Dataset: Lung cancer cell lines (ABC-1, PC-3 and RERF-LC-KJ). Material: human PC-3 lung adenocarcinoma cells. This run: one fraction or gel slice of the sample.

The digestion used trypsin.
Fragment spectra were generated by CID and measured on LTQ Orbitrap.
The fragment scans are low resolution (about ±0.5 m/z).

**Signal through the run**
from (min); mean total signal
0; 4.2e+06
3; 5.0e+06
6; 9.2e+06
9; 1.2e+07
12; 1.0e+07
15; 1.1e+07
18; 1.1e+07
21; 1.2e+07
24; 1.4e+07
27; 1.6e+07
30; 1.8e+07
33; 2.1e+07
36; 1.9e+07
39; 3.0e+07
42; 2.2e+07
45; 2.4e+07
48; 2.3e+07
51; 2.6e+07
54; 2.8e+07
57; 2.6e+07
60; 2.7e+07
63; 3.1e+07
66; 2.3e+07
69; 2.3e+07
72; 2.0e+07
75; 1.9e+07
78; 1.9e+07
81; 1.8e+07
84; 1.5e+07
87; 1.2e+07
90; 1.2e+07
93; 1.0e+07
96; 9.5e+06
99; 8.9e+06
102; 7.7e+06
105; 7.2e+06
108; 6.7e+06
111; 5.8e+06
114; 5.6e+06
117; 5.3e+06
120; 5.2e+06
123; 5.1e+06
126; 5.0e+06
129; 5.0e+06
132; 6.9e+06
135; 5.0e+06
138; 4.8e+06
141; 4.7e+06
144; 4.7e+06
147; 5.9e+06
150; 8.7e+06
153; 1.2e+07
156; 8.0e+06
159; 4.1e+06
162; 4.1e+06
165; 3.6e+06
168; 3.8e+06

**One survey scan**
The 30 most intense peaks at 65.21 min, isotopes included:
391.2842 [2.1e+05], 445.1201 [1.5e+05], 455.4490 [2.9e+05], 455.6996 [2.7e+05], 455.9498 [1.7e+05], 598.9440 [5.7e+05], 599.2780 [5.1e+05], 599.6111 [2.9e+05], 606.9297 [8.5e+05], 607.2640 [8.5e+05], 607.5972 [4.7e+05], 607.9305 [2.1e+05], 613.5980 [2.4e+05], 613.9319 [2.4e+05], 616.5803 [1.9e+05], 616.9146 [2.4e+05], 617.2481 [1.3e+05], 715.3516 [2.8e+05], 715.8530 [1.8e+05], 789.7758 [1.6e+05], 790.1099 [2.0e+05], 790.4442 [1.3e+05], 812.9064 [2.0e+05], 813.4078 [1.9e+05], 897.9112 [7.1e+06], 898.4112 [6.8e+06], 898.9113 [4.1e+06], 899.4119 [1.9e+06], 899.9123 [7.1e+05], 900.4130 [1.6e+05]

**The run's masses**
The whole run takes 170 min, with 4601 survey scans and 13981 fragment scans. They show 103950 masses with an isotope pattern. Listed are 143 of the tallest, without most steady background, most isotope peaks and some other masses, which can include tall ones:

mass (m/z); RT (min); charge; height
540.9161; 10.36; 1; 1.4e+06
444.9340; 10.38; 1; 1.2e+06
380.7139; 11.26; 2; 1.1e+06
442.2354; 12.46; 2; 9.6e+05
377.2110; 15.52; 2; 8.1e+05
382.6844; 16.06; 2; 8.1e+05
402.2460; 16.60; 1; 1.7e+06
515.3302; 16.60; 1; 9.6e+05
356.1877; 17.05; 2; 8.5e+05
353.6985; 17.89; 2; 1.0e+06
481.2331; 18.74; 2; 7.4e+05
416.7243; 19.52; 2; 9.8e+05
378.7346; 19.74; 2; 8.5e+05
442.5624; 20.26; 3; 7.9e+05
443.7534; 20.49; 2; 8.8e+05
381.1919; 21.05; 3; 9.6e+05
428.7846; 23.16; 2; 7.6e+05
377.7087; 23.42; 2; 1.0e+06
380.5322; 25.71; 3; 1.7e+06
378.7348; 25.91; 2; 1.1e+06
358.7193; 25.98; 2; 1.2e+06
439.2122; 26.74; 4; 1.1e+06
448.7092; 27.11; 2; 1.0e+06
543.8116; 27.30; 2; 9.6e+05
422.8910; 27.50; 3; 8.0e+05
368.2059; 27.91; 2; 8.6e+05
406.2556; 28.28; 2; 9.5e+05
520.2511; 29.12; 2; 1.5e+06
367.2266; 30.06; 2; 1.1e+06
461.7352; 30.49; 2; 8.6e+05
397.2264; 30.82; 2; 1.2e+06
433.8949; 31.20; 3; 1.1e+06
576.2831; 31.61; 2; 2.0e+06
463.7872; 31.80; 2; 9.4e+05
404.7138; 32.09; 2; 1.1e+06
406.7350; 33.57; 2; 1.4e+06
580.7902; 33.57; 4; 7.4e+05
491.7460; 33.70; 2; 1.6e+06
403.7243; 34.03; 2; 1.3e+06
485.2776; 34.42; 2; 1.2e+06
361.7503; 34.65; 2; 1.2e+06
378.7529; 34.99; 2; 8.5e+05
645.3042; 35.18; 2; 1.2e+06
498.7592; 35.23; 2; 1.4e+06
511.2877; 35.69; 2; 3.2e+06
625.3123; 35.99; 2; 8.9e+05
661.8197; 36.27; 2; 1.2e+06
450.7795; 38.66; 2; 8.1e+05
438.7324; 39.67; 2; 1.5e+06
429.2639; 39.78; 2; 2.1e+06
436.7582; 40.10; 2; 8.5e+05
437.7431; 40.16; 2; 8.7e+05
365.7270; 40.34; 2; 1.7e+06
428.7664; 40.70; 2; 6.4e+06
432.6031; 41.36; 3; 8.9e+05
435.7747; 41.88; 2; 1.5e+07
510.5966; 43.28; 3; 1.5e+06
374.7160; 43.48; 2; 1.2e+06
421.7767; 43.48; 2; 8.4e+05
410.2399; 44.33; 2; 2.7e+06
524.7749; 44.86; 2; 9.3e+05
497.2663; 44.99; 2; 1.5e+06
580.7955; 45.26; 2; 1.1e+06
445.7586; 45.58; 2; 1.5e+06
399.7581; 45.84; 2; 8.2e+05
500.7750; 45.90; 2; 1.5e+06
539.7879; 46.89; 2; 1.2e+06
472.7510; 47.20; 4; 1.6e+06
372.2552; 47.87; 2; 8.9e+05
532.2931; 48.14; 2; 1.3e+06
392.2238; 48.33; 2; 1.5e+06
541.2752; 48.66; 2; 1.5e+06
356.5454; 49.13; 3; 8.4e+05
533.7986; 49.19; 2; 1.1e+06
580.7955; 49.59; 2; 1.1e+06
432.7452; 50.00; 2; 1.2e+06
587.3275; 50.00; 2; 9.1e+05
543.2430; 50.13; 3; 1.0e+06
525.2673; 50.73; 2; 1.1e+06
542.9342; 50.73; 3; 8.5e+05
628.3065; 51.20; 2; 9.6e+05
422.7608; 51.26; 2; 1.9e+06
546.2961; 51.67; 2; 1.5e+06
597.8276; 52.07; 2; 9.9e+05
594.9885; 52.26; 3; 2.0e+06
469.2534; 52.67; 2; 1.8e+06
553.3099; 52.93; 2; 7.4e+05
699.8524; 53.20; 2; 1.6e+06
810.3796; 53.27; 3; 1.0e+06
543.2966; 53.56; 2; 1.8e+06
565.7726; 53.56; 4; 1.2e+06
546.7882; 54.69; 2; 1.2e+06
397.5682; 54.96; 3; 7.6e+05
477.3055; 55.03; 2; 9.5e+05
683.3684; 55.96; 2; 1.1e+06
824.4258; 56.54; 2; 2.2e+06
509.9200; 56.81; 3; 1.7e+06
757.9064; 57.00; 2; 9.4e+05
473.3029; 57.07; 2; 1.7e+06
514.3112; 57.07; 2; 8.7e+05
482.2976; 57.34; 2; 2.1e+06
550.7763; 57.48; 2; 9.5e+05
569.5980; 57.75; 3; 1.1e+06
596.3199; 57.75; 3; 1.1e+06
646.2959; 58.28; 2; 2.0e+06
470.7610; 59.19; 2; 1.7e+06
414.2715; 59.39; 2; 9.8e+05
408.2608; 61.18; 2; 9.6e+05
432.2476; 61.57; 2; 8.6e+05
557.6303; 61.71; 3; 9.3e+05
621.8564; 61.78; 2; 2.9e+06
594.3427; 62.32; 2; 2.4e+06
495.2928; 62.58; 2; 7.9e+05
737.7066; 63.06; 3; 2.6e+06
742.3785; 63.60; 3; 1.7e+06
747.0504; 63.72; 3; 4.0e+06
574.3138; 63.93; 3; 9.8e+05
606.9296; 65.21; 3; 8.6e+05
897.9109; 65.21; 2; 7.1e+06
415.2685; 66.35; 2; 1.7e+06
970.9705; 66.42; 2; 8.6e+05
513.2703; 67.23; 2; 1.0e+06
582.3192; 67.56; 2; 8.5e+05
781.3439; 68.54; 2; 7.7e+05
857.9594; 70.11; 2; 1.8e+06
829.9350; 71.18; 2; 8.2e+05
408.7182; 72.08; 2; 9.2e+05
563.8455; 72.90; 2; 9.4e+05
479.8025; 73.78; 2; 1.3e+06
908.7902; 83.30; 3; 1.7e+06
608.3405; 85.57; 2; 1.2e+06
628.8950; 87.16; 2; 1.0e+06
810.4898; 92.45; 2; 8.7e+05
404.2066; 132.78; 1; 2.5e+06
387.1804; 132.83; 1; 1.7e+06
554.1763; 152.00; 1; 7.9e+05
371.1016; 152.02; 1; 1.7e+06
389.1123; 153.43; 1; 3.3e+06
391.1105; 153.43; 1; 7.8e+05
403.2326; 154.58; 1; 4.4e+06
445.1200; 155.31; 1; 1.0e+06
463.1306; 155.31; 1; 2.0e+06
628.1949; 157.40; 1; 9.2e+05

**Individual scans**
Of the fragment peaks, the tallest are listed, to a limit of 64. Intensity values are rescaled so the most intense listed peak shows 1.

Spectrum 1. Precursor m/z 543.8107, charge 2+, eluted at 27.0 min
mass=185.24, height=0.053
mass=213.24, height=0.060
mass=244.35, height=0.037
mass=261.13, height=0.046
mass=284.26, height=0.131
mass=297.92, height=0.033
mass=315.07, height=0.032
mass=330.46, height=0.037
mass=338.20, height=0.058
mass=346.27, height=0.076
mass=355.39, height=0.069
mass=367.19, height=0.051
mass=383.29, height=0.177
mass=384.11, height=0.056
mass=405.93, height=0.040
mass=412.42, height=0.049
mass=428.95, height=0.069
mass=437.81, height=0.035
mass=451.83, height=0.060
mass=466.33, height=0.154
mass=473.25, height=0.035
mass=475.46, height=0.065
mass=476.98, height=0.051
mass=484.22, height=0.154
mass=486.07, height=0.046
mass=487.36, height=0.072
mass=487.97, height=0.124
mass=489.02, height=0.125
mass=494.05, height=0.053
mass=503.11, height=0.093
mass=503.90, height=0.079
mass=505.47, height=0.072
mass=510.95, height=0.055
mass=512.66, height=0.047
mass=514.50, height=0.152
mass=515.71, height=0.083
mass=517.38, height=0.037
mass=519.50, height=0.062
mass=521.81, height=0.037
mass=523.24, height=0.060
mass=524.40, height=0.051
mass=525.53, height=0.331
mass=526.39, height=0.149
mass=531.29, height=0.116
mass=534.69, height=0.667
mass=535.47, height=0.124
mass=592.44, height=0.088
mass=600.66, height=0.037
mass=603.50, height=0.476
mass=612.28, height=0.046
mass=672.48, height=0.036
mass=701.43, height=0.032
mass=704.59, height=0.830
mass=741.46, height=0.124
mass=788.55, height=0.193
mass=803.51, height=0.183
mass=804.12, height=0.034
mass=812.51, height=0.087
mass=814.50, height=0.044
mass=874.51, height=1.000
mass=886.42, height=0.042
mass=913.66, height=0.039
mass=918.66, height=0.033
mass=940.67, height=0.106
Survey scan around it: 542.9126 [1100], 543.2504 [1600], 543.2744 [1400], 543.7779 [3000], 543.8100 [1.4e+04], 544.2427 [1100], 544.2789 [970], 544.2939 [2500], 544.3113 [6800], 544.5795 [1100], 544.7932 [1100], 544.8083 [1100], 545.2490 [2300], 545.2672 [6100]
Explained peaks:
| m/z | ion |
|---|---|
| 185.24 | a(2)+ |
| 213.24 | b(2)+ |
| 284.26 | b(3)+ |
| 346.27 | y(3)+ |
| 355.39 | a(4)+ |
| 383.29 | b(4)+ |
| 384.11 | b(4)+ 13C |
| 437.81 | y(9)++ |
| 466.33 | b(5)-H2O+ |
| 484.22 | b(5)+ |
| 487.36 | y(10)++ |
| 534.69 | precursor-H2O++ |
| 603.50 | y(6)+ |
| 704.59 | y(7)+ |
| 741.46 | b(8)+ |
| 803.51 | y(8)+ |
| 812.51 | b(9)+ |
| 874.51 | y(9)+ |
| 940.67 | b(10)+ |
Interpretation: IVAVTGAEAQK
Estimated confidence: 0.99
Lower-ranked matches: none found

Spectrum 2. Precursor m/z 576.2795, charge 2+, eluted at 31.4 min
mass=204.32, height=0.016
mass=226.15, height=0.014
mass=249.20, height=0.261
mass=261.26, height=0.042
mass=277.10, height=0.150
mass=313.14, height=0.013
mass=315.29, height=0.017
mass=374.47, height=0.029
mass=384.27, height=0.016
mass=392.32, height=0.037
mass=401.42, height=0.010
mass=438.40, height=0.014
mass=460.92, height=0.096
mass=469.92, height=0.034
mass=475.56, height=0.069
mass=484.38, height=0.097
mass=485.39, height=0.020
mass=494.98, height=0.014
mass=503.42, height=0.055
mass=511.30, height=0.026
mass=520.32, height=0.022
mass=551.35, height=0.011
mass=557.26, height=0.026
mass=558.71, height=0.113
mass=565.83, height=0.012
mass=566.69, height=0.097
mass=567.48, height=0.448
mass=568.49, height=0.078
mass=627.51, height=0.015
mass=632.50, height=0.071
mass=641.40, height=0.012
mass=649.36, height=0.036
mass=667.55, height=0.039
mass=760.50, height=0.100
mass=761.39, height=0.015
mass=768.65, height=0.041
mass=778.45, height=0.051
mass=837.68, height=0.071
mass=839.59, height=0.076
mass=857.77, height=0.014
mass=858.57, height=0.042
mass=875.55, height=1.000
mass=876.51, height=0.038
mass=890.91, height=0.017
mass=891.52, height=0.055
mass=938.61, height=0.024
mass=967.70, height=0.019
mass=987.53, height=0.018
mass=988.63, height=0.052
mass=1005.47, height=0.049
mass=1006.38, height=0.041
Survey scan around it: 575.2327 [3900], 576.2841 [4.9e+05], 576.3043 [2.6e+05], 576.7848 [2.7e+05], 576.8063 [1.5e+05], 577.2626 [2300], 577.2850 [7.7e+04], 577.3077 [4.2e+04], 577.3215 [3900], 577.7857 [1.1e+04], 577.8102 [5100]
Explained peaks:
| m/z | ion |
|---|---|
| 249.20 | a(2)+ |
| 261.26 | y(2)+ |
| 277.10 | b(2)+ |
| 392.32 | b(3)+ |
| 520.32 | b(4)+ |
| 567.48 | precursor-H2O++ |
| 649.36 | b(5)+ |
| 760.50 | y(6)+ |
| 778.45 | b(6)+ |
| 858.57 | y(7)-NH3+ |
| 875.55 | y(7)+ |
| 876.51 | y(7)+ 13C |
| 891.52 | b(7)+ |
| 987.53 | b(8)-H2O+ |
| 1005.47 | b(8)+ |
Interpretation: YIDQEELNK
Estimated confidence: 0.90
Lower-ranked matches: none found

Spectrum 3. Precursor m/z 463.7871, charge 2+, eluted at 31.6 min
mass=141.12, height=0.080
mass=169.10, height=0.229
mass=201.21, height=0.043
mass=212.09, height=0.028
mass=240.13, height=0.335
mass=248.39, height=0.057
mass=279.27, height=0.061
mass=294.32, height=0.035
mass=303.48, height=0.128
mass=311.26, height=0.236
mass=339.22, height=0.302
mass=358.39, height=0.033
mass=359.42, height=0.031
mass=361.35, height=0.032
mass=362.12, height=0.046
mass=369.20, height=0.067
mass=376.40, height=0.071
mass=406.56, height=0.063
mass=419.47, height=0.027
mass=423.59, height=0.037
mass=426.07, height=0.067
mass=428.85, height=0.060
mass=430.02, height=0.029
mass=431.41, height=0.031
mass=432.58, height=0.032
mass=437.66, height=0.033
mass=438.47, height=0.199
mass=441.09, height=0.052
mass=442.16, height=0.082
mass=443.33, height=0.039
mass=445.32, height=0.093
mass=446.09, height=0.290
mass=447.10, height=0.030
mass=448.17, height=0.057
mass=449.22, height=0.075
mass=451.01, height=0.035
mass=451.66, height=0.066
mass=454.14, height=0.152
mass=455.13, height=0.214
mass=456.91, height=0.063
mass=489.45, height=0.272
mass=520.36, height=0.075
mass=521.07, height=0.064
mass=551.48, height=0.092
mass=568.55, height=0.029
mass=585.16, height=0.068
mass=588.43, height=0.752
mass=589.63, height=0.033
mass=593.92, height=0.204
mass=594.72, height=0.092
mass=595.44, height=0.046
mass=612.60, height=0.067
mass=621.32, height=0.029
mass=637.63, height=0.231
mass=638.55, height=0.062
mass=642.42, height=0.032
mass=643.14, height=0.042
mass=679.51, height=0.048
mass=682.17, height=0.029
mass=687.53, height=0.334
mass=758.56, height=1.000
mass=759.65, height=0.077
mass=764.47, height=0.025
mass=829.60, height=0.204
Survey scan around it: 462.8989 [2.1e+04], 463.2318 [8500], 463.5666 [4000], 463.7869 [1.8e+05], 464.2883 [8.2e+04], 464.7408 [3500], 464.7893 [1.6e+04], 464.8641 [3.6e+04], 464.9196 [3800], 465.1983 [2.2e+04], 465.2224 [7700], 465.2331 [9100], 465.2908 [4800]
Explained peaks:
| m/z | ion |
|---|---|
| 141.12 | a(2)+ |
| 169.10 | b(2)+ |
| 240.13 | b(3)+ |
| 248.39 | y(2)+ |
| 311.26 | a(4)+ |
| 339.22 | b(4)+ |
| 358.39 | y(3)-H2O+ |
| 376.40 | y(3)+ |
| 438.47 | b(5)+ |
| 455.13 | precursor-H2O++ |
| 489.45 | y(4)+ |
| 551.48 | b(6)+ |
| 588.43 | y(5)+ |
| 679.51 | b(7)+ |
| 687.53 | y(6)+ |
| 758.56 | y(7)+ |
| 759.65 | y(7)+ 13C |
| 829.60 | y(8)+ |
Interpretation: PAAVVLQTK
Estimated confidence: 0.99
Lower-ranked matches: none found

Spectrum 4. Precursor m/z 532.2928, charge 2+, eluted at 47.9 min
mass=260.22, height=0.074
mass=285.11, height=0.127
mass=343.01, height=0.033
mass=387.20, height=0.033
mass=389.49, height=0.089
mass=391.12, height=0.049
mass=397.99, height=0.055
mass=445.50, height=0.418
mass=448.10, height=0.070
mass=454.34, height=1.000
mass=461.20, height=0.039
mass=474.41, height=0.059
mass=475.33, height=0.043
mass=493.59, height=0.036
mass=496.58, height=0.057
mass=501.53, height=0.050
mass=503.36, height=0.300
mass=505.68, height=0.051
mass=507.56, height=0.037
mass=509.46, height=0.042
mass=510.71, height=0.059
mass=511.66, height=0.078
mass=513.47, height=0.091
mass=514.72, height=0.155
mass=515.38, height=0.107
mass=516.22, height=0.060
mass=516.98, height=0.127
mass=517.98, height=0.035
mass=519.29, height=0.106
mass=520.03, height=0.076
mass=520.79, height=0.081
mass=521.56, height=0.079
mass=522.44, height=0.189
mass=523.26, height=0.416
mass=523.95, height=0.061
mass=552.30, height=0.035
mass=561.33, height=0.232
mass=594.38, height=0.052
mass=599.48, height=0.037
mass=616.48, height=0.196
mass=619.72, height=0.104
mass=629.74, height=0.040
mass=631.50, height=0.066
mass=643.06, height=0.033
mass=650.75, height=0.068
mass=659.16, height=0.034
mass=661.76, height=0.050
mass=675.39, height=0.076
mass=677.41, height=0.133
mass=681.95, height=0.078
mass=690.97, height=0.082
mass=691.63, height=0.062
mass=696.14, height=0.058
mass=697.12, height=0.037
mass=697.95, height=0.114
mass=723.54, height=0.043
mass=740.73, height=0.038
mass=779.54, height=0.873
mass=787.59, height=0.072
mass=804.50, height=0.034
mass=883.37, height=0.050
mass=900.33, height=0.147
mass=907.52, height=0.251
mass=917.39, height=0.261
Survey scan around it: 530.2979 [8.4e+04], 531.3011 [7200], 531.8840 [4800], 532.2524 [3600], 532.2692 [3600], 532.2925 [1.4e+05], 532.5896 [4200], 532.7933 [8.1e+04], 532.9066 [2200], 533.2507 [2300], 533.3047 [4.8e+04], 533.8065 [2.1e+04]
Explained peaks:
| m/z | ion |
|---|---|
| 260.22 | y(2)+ |
| 285.11 | b(3)+ |
| 389.49 | y(3)+ |
| 445.50 | y(7)-H2O++ |
| 454.34 | y(7)++ |
| 503.36 | y(4)+ |
| 523.26 | precursor-H2O++ |
| 561.33 | b(5)+ |
| 599.48 | y(5)-NH3+ |
| 616.48 | y(5)+ |
| 675.39 | b(6)+ |
| 779.54 | y(6)+ |
| 804.50 | b(7)+ |
| 907.52 | y(7)+ |
| 917.39 | b(8)+ |
Interpretation: GVQYLNEIK
Estimated confidence: 0.99
Lower-ranked matches: none found

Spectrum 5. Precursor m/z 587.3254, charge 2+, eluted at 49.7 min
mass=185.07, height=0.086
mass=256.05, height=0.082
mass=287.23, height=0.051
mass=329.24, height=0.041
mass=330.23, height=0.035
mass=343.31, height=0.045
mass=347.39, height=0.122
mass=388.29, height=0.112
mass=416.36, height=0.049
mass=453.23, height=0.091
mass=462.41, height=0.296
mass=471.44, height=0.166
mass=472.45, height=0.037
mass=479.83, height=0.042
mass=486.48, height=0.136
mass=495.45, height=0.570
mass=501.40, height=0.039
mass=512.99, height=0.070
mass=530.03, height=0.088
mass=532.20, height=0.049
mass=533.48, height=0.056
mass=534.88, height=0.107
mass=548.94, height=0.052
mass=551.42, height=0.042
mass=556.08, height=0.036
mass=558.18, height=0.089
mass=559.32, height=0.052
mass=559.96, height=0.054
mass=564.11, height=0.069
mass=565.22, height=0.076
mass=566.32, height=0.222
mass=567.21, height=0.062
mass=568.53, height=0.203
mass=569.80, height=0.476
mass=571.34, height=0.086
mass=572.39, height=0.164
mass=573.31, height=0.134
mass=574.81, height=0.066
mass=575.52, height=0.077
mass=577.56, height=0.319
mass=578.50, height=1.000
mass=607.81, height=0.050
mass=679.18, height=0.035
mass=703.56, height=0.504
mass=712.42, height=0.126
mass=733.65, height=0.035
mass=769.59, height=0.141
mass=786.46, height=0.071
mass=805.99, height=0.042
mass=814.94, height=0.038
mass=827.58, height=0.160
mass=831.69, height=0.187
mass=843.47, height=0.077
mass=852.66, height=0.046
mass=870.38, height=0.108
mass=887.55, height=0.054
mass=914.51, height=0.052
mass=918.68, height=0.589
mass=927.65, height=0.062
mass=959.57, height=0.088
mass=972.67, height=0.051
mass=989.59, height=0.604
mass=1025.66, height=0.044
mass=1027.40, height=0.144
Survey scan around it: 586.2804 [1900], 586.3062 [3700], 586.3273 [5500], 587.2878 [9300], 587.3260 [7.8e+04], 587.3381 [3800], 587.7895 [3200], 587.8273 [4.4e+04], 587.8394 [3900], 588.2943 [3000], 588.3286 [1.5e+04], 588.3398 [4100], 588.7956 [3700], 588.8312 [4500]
Explained peaks:
| m/z | ion |
|---|---|
| 343.31 | b(4)+ |
| 347.39 | y(3)+ |
| 416.36 | y(7)++ |
| 462.41 | y(4)+ |
| 471.44 | b(5)+ |
| 472.45 | b(5)+ 13C |
| 486.48 | y(9)-H2O++ |
| 495.45 | y(9)++ |
| 572.39 | y(5)-H2O+ |
| 578.50 | precursor-H2O++ |
| 703.56 | y(6)+ |
| 712.42 | b(7)+ |
| 827.58 | b(8)+ |
| 831.69 | y(7)+ |
| 914.51 | b(9)+ |
| 918.68 | y(8)+ |
| 972.67 | y(9)-NH3+ |
| 989.59 | y(9)+ |
Interpretation: ALASQLQDSLK
Estimated confidence: 0.99
Lower-ranked matches: none found

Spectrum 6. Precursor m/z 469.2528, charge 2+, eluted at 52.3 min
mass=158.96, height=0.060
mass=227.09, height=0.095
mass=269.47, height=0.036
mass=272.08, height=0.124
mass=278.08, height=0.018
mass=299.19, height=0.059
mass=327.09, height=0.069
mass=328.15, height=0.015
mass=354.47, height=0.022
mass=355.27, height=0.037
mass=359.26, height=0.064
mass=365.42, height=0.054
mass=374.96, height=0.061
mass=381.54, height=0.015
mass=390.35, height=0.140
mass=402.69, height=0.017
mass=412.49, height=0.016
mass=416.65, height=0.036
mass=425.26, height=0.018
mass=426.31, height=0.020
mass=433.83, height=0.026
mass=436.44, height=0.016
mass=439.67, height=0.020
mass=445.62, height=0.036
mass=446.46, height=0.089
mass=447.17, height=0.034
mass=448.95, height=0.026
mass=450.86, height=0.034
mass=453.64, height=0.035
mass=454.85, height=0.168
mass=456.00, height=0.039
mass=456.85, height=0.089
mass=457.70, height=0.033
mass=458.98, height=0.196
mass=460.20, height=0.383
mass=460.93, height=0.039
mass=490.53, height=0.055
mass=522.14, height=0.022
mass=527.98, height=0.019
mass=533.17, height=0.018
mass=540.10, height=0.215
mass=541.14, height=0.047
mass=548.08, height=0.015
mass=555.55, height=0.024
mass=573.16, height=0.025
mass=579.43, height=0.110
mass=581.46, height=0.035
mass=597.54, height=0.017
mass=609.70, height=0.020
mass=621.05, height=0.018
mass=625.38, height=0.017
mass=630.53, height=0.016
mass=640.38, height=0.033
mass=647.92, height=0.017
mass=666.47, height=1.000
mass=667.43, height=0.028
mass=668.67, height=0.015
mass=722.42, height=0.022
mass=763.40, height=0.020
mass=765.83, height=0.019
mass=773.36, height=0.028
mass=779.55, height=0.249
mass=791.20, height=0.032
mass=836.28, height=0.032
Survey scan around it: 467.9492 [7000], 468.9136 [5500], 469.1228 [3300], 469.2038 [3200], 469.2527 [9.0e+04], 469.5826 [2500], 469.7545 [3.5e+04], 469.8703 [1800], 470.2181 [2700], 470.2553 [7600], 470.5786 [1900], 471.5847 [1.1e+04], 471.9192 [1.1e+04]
Explained peaks:
| m/z | ion |
|---|---|
| 272.08 | b(3)+ |
| 359.26 | b(4)+ |
| 365.42 | y(3)+ |
| 390.35 | y(7)++ |
| 460.20 | precursor-H2O++ |
| 579.43 | y(5)+ |
| 666.47 | y(6)+ |
| 667.43 | y(6)+ 13C |
| 779.55 | y(7)+ |
Interpretation: TGISDVFAK
Estimated confidence: 0.99
Lower-ranked matches: none found

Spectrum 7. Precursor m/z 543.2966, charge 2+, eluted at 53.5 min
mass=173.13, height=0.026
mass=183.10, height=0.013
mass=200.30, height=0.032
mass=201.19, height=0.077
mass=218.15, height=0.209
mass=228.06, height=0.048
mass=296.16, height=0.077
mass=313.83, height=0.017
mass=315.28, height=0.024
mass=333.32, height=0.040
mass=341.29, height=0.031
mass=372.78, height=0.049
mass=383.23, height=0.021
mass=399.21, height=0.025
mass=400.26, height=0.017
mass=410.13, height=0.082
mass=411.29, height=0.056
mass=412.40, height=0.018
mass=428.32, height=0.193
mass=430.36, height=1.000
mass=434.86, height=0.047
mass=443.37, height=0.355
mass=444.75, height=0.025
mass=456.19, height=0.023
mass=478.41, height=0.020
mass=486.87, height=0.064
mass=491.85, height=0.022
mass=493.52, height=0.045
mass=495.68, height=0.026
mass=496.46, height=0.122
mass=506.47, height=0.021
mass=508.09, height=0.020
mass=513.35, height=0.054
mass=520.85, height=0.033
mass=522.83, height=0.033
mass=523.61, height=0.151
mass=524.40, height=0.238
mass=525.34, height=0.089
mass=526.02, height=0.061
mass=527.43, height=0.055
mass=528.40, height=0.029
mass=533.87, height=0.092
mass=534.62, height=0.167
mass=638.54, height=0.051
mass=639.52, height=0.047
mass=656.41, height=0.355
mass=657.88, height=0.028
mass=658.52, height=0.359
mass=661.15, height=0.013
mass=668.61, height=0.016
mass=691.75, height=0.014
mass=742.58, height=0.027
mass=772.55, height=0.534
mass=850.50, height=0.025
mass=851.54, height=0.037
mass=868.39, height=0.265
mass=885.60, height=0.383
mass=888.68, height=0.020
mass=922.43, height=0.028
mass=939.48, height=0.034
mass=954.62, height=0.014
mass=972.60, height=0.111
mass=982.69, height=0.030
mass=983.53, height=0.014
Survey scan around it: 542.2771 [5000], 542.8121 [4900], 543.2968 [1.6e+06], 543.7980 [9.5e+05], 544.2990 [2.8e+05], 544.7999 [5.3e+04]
Explained peaks:
| m/z | ion |
|---|---|
| 173.13 | a(2)+ |
| 200.30 | y(2)-H2O+ |
| 218.15 | y(2)+ |
| 315.28 | y(3)-H2O+ |
| 333.32 | y(3)+ |
| 428.32 | b(4)+ |
| 430.36 | y(4)+ |
| 443.37 | y(8)++ |
| 486.87 | y(9)++ |
| 524.40 | b(5)-NH3+ |
| 525.34 | b(5)-NH3+ 13C |
| 534.62 | precursor-H2O++ |
| 638.54 | b(6)-H2O+ |
| 656.41 | b(6)+ |
| 658.52 | y(6)+ |
| 772.55 | y(7)+ |
| 850.50 | b(8)-H2O+ |
| 851.54 | b(8)-NH3+ |
| 868.39 | b(8)+ |
| 885.60 | y(8)+ |
| 939.48 | b(9)+ |
| 954.62 | y(9)-H2O+ |
| 972.60 | y(9)+ |
Interpretation: LSLNIDPDAK
Estimated confidence: 0.99
Lower-ranked matches: none found

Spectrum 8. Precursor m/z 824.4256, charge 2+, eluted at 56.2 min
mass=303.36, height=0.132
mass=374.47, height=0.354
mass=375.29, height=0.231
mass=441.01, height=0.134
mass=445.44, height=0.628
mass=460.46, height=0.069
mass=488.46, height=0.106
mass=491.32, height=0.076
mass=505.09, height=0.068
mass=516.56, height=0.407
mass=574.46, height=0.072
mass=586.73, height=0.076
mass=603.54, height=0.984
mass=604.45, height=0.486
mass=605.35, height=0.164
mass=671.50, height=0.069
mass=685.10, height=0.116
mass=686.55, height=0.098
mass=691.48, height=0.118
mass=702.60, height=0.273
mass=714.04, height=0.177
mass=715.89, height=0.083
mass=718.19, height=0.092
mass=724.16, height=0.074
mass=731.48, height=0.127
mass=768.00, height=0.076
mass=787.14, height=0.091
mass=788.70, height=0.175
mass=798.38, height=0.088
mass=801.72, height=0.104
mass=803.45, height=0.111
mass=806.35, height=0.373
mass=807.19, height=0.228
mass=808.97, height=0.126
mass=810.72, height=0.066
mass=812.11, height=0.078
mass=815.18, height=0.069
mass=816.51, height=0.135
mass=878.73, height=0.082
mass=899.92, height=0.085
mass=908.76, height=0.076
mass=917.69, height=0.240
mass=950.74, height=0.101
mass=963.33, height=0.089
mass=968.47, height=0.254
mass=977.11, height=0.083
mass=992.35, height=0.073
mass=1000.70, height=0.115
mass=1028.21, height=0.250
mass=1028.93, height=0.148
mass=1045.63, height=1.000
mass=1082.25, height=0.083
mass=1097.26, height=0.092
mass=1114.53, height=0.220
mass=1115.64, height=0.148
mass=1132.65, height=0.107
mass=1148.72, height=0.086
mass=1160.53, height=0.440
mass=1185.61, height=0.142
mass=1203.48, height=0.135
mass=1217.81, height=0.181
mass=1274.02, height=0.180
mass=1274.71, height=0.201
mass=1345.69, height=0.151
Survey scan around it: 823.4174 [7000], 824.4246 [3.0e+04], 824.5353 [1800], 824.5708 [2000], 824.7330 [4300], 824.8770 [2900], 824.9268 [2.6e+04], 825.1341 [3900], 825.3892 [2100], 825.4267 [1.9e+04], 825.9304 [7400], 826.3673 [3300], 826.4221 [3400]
Explained peaks:
| m/z | ion |
|---|---|
| 303.36 | y(2)+ |
| 374.47 | y(3)+ |
| 445.44 | y(4)+ |
| 460.46 | a(4)+ |
| 488.46 | b(4)+ |
| 516.56 | y(5)+ |
| 603.54 | y(6)+ or b(5)+ |
| 702.60 | y(7)+ |
| 731.48 | b(6)+ |
| 816.51 | y(8)+ |
| 917.69 | y(9)+ |
| 1045.63 | y(10)+ |
| 1132.65 | b(10)+ |
| 1160.53 | y(11)+ |
| 1274.02 | y(12)+ |
| 1274.71 | b(12)+ |
| 1345.69 | b(13)+ |
Interpretation: NFILDQTNVSAAAQR
Estimated confidence: 0.99
Lower-ranked matches: none found

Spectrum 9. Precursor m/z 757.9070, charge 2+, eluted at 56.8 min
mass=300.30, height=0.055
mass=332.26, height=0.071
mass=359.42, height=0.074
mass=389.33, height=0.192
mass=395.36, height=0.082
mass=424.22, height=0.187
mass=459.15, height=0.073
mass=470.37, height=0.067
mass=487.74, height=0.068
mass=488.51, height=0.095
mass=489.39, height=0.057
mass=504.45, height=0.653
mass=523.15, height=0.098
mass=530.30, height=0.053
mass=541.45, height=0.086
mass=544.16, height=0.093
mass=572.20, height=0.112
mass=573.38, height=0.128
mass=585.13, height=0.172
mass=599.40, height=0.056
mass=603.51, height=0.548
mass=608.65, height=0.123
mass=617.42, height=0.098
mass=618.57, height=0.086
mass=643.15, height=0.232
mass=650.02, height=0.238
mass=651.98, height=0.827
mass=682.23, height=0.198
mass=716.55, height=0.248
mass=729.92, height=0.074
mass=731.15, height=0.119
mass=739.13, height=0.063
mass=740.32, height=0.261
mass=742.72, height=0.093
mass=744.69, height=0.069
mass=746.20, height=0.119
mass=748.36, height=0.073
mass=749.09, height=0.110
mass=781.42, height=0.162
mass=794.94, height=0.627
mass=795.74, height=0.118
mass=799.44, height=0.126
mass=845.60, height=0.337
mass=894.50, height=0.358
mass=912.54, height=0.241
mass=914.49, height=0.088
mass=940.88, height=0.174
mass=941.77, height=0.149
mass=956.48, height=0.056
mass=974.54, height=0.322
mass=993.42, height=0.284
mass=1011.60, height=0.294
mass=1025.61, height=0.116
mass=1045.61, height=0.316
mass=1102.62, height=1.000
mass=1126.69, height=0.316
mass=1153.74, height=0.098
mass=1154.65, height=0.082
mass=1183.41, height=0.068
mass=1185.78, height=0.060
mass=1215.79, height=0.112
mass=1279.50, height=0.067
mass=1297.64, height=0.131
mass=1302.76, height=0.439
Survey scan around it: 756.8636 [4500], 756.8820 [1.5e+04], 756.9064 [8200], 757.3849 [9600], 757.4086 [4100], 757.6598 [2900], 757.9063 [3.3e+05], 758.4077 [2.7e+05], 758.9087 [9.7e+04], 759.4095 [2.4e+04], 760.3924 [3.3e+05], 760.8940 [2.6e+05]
Explained peaks:
| m/z | ion |
|---|---|
| 300.30 | b(3)+ |
| 332.26 | y(3)+ |
| 389.33 | y(4)+ |
| 395.36 | b(4)-H2O+ |
| 470.37 | b(5)+ |
| 487.74 | y(9)++ |
| 504.45 | y(5)+ |
| 541.45 | b(6)+ |
| 599.40 | y(12)-H2O++ |
| 603.51 | y(6)+ |
| 608.65 | y(12)++ |
| 651.98 | y(13)++ |
| 716.55 | y(7)+ |
| 749.09 | precursor-H2O++ |
| 781.42 | b(8)-H2O+ |
| 799.44 | b(8)+ |
| 845.60 | y(8)+ |
| 894.50 | b(9)-H2O+ |
| 912.54 | b(9)+ |
| 956.48 | y(9)-H2O+ |
| 974.54 | y(9)+ |
| 1011.60 | b(10)+ |
| 1045.61 | y(10)+ |
| 1102.62 | y(11)+ |
| 1126.69 | b(11)+ |
| 1215.79 | y(12)+ |
| 1297.64 | b(13)+ |
| 1302.76 | y(13)+ |
Interpretation: LVSIGAEEIVDGNAK
Estimated confidence: 0.99
Lower-ranked matches: none found

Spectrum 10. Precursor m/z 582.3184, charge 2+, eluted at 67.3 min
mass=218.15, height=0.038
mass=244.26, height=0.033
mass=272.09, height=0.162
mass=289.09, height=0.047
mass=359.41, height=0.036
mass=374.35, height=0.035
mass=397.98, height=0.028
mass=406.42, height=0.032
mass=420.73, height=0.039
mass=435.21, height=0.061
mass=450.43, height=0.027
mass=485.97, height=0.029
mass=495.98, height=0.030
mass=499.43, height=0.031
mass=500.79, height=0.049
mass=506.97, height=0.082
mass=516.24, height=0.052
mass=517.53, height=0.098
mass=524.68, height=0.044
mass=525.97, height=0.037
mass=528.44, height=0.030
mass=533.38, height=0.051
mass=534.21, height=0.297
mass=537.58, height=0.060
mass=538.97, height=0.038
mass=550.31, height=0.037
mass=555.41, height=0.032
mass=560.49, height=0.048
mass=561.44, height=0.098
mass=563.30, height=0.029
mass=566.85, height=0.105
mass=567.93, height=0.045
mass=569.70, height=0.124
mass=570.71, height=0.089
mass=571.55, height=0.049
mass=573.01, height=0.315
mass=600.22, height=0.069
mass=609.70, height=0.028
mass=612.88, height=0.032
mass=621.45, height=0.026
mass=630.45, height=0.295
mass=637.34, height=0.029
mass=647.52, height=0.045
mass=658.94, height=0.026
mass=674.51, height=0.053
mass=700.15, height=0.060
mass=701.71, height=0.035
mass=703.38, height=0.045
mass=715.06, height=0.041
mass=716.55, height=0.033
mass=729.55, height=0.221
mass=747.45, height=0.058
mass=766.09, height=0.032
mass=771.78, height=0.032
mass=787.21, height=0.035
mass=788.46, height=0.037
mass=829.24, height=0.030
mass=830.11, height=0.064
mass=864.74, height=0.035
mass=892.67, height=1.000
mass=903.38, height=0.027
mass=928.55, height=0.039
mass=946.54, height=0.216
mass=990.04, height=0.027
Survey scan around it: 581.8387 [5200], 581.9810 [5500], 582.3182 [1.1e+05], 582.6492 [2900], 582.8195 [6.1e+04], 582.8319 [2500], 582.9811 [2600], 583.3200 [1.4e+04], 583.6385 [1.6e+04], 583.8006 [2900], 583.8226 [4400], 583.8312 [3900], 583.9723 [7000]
Explained peaks:
| m/z | ion |
|---|---|
| 218.15 | y(2)+ |
| 244.26 | a(3)+ |
| 272.09 | b(3)+ |
| 435.21 | b(4)+ |
| 499.43 | y(5)-H2O+ |
| 517.53 | y(5)+ |
| 534.21 | b(5)+ |
| 573.01 | precursor-H2O++ |
| 630.45 | y(6)+ |
| 647.52 | b(6)+ |
| 729.55 | y(7)+ |
| 892.67 | y(8)+ |
| 928.55 | b(9)-H2O+ |
| 946.54 | b(9)+ |
Interpretation: DGVYVLDLAAK
Estimated confidence: 0.99
Lower-ranked matches: none found

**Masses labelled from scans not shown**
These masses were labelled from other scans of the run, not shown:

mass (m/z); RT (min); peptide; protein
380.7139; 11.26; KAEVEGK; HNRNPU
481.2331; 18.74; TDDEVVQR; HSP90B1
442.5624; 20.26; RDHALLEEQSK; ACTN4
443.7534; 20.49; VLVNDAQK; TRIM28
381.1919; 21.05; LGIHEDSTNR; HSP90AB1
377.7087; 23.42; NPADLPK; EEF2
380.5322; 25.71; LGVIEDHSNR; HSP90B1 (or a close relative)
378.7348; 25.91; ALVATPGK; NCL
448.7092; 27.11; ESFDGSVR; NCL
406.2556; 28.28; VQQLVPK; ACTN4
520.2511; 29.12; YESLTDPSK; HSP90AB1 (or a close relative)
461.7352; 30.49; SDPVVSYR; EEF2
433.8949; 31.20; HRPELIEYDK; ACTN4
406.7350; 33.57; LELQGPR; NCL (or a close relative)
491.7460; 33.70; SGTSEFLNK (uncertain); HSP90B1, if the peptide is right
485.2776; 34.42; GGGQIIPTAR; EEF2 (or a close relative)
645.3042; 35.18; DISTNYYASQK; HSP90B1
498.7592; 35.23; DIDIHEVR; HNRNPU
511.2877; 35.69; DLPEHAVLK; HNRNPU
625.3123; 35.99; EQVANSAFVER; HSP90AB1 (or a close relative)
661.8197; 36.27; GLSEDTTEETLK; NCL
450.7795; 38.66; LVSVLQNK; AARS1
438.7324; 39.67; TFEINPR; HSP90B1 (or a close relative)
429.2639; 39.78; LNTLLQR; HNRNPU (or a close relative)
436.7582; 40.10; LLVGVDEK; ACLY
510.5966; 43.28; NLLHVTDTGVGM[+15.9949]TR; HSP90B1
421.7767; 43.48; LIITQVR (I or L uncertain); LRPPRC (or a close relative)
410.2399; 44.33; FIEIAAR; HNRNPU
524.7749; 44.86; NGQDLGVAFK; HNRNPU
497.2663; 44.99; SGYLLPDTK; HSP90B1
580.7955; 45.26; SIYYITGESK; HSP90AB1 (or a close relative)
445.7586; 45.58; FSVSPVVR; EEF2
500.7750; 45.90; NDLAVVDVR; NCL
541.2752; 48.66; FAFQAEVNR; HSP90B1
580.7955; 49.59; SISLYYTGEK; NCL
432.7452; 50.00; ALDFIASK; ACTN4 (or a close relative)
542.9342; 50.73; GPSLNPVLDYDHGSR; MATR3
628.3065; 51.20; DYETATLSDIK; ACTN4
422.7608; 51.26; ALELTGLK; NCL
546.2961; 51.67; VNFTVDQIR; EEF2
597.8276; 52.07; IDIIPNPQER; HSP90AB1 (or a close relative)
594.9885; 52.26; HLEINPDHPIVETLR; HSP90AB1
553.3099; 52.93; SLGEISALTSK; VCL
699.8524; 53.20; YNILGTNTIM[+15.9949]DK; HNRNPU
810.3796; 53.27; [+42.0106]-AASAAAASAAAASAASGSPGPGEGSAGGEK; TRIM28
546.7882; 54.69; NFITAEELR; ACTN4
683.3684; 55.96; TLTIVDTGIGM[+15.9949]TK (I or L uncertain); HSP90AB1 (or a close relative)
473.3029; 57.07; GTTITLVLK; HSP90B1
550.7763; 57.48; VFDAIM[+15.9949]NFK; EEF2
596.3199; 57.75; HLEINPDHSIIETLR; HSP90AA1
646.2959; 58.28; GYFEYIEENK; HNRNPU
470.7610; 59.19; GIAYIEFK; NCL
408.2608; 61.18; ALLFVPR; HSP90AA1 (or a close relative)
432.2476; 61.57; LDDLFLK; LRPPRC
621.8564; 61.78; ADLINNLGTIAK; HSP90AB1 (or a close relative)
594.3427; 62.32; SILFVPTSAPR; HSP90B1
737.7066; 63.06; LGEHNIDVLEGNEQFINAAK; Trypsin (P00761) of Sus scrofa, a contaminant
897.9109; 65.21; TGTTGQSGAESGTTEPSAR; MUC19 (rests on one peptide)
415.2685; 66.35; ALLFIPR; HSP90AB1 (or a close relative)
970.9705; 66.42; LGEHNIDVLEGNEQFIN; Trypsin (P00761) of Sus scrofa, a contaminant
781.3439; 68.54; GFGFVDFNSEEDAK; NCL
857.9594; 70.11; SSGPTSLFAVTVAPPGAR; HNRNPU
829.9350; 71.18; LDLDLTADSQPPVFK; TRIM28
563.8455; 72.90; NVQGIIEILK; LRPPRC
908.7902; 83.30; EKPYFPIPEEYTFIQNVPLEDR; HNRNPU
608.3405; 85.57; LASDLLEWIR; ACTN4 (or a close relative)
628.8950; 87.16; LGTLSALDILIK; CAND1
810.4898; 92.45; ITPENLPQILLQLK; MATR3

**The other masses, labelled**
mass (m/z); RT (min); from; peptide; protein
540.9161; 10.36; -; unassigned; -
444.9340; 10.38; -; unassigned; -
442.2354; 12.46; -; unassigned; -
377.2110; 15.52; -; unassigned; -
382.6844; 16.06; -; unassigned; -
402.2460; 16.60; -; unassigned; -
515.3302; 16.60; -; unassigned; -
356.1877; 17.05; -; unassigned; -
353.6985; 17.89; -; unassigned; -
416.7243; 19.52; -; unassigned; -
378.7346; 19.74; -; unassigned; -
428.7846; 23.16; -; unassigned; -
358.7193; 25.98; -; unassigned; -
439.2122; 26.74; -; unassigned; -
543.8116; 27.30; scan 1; IVAVTGAEAQK; AARS1
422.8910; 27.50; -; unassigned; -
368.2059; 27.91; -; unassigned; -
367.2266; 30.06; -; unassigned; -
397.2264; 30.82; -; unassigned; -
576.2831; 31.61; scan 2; YIDQEELNK; HSP90AB1 (or a close relative)
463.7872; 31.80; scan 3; PAAVVLQTK; GANAB
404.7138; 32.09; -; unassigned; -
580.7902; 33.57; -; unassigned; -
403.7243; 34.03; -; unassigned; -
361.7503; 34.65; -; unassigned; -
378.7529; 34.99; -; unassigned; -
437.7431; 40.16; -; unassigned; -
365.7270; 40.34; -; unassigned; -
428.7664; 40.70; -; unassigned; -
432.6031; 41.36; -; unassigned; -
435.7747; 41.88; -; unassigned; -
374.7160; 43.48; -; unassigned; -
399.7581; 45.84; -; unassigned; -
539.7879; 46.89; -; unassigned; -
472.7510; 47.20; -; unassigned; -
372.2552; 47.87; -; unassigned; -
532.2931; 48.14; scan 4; GVQYLNEIK; EEF2
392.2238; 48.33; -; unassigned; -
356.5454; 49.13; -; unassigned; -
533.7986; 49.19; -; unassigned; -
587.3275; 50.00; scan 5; ALASQLQDSLK; VCL
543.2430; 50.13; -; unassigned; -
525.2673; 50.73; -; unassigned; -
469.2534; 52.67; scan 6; TGISDVFAK; NCL
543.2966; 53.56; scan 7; LSLNIDPDAK; HSP90B1
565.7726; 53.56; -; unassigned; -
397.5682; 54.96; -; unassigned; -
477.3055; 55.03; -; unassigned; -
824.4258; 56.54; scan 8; NFILDQTNVSAAAQR; HNRNPU
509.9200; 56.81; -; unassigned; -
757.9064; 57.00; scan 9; LVSIGAEEIVDGNAK; ACTN4
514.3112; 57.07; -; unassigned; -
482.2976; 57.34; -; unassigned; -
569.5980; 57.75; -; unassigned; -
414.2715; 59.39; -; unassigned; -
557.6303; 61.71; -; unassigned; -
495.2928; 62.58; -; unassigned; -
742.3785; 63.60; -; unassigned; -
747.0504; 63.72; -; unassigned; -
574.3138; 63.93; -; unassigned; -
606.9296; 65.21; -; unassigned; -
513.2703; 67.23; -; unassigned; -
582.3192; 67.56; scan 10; DGVYVLDLAAK; ACLY
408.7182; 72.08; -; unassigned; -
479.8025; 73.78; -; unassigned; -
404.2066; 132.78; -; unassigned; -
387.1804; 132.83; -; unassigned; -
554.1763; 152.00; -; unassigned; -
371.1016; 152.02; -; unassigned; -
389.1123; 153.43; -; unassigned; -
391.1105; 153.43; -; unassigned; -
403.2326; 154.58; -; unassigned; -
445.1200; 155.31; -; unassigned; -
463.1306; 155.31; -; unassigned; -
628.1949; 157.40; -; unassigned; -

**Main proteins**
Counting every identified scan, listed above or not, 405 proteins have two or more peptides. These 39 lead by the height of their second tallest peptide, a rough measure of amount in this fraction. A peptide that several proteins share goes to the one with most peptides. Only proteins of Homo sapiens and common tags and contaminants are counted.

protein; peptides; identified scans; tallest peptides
Heat shock protein HSP 90-beta (HSP90AB1, P08238); 31; 55; 3.6e+06 2.9e+06 2.2e+06
Heterogeneous nuclear ribonucleoprotein U (HNRNPU, Q00839); 27; 43; 3.2e+06 2.7e+06 2.2e+06
Trypsin (P00761, Sus scrofa), a common contaminant; 7; 16; 1.1e+07 2.6e+06 1.5e+06
Endoplasmin (HSP90B1, P14625); 32; 58; 2.4e+06 1.8e+06 1.7e+06
Nucleolin (NCL, P19338); 21; 37; 1.9e+06 1.8e+06 1.7e+06
Elongation factor 2 (EEF2, P13639); 33; 49; 1.6e+06 1.5e+06 1.5e+06
Alpha-actinin-4 (ACTN4, O43707); 52; 89; 1.3e+06 1.2e+06 1.2e+06
Transcription intermediary factor 1-beta (TRIM28, Q13263); 27; 55; 1.1e+06 1.0e+06 8.8e+05
Heat shock protein HSP 90-alpha (HSP90AA1, P07900); 16; 24; 1.1e+06 9.6e+05 6.8e+05
Neutral alpha-glucosidase AB (GANAB, Q14697); 34; 50; 1.1e+06 9.4e+05 6.5e+05
Ubiquitin-ribosomal protein eL40 fusion protein (UBA52, P62987) (or a close relative); 2; 2; 1.1e+06 9.3e+05
Leucine-rich PPR motif-containing protein, mitochondrial (LRPPRC, P42704); 60; 85; 9.4e+05 8.6e+05 8.4e+05
ATP-citrate synthase (ACLY, P53396); 44; 70; 8.5e+05 8.5e+05 8.1e+05
Matrin-3 (MATR3, P43243); 21; 31; 8.7e+05 8.5e+05 5.3e+05
Alanine--tRNA ligase, cytoplasmic (AARS1, P49588); 37; 57; 9.6e+05 8.1e+05 7.2e+05
Cullin-associated NEDD8-dissociated protein 1 (CAND1, Q86VP6); 31; 45; 1.0e+06 7.9e+05 6.7e+05
Elongation factor 1-alpha 1 (EEF1A1, P68104) (or a close relative); 11; 14; 8.0e+05 7.5e+05 5.2e+05
Vinculin (VCL, P18206); 51; 75; 9.1e+05 7.4e+05 7.2e+05
Ubiquitin-like modifier-activating enzyme 1 (UBA1, P22314); 32; 45; 7.2e+05 6.9e+05 6.2e+05
Hypoxia up-regulated protein 1 (HYOU1, Q9Y4L1); 34; 57; 6.9e+05 6.7e+05 6.5e+05
Fatty acid synthase (FASN, P49327); 69; 81; 6.6e+05 6.1e+05 4.7e+05
Calpastatin (CAST, P20810); 20; 30; 6.5e+05 5.9e+05 4.5e+05
Exportin-2 (CSE1L, P55060); 27; 38; 6.8e+05 5.8e+05 4.9e+05
C-1-tetrahydrofolate synthase, cytoplasmic (MTHFD1, P11586); 34; 40; 5.6e+05 4.9e+05 4.3e+05
Heat shock 70 kDa protein 4 (HSPA4, P34932); 26; 37; 7.2e+05 4.5e+05 4.0e+05
Staphylococcal nuclease domain-containing protein 1 (SND1, Q7KZF4); 34; 39; 4.5e+05 4.4e+05 3.8e+05
Exportin-1 (XPO1, O14980); 29; 39; 5.0e+05 4.4e+05 3.8e+05
Lysosome-associated membrane glycoprotein 1 (LAMP1, P11279); 5; 5; 5.4e+05 4.4e+05 2.3e+05
Puromycin-sensitive aminopeptidase (NPEPPS, P55786); 28; 29; 4.9e+05 4.3e+05 3.6e+05
AP-1 complex subunit beta-1 (AP1B1, Q10567); 23; 33; 4.4e+05 4.2e+05 4.0e+05
LIM domain and actin-binding protein 1 (LIMA1, Q9UHB6); 25; 27; 4.2e+05 4.2e+05 3.7e+05
Calnexin (CANX, P27824); 11; 14; 5.8e+05 4.2e+05 2.6e+05
Unconventional myosin-Ic (MYO1C, O00159); 38; 48; 4.5e+05 4.0e+05 3.4e+05
Coatomer subunit gamma-1 (COPG1, Q9Y678); 20; 25; 4.3e+05 4.0e+05 3.5e+05
Nucleolar and coiled-body phosphoprotein 1 (NOLC1, Q14978); 10; 13; 4.9e+05 3.9e+05 3.5e+05
Isoleucine--tRNA ligase, mitochondrial (IARS2, Q9NSE4); 18; 22; 4.1e+05 3.8e+05 3.4e+05
Integrin beta-1 (ITGB1, P05556); 11; 16; 5.3e+05 3.8e+05 3.2e+05
Hexokinase-1 (HK1, P19367); 19; 26; 5.0e+05 3.6e+05 3.0e+05
Splicing factor 3B subunit 2 (SF3B2, Q13435); 19; 23; 3.7e+05 3.6e+05 3.4e+05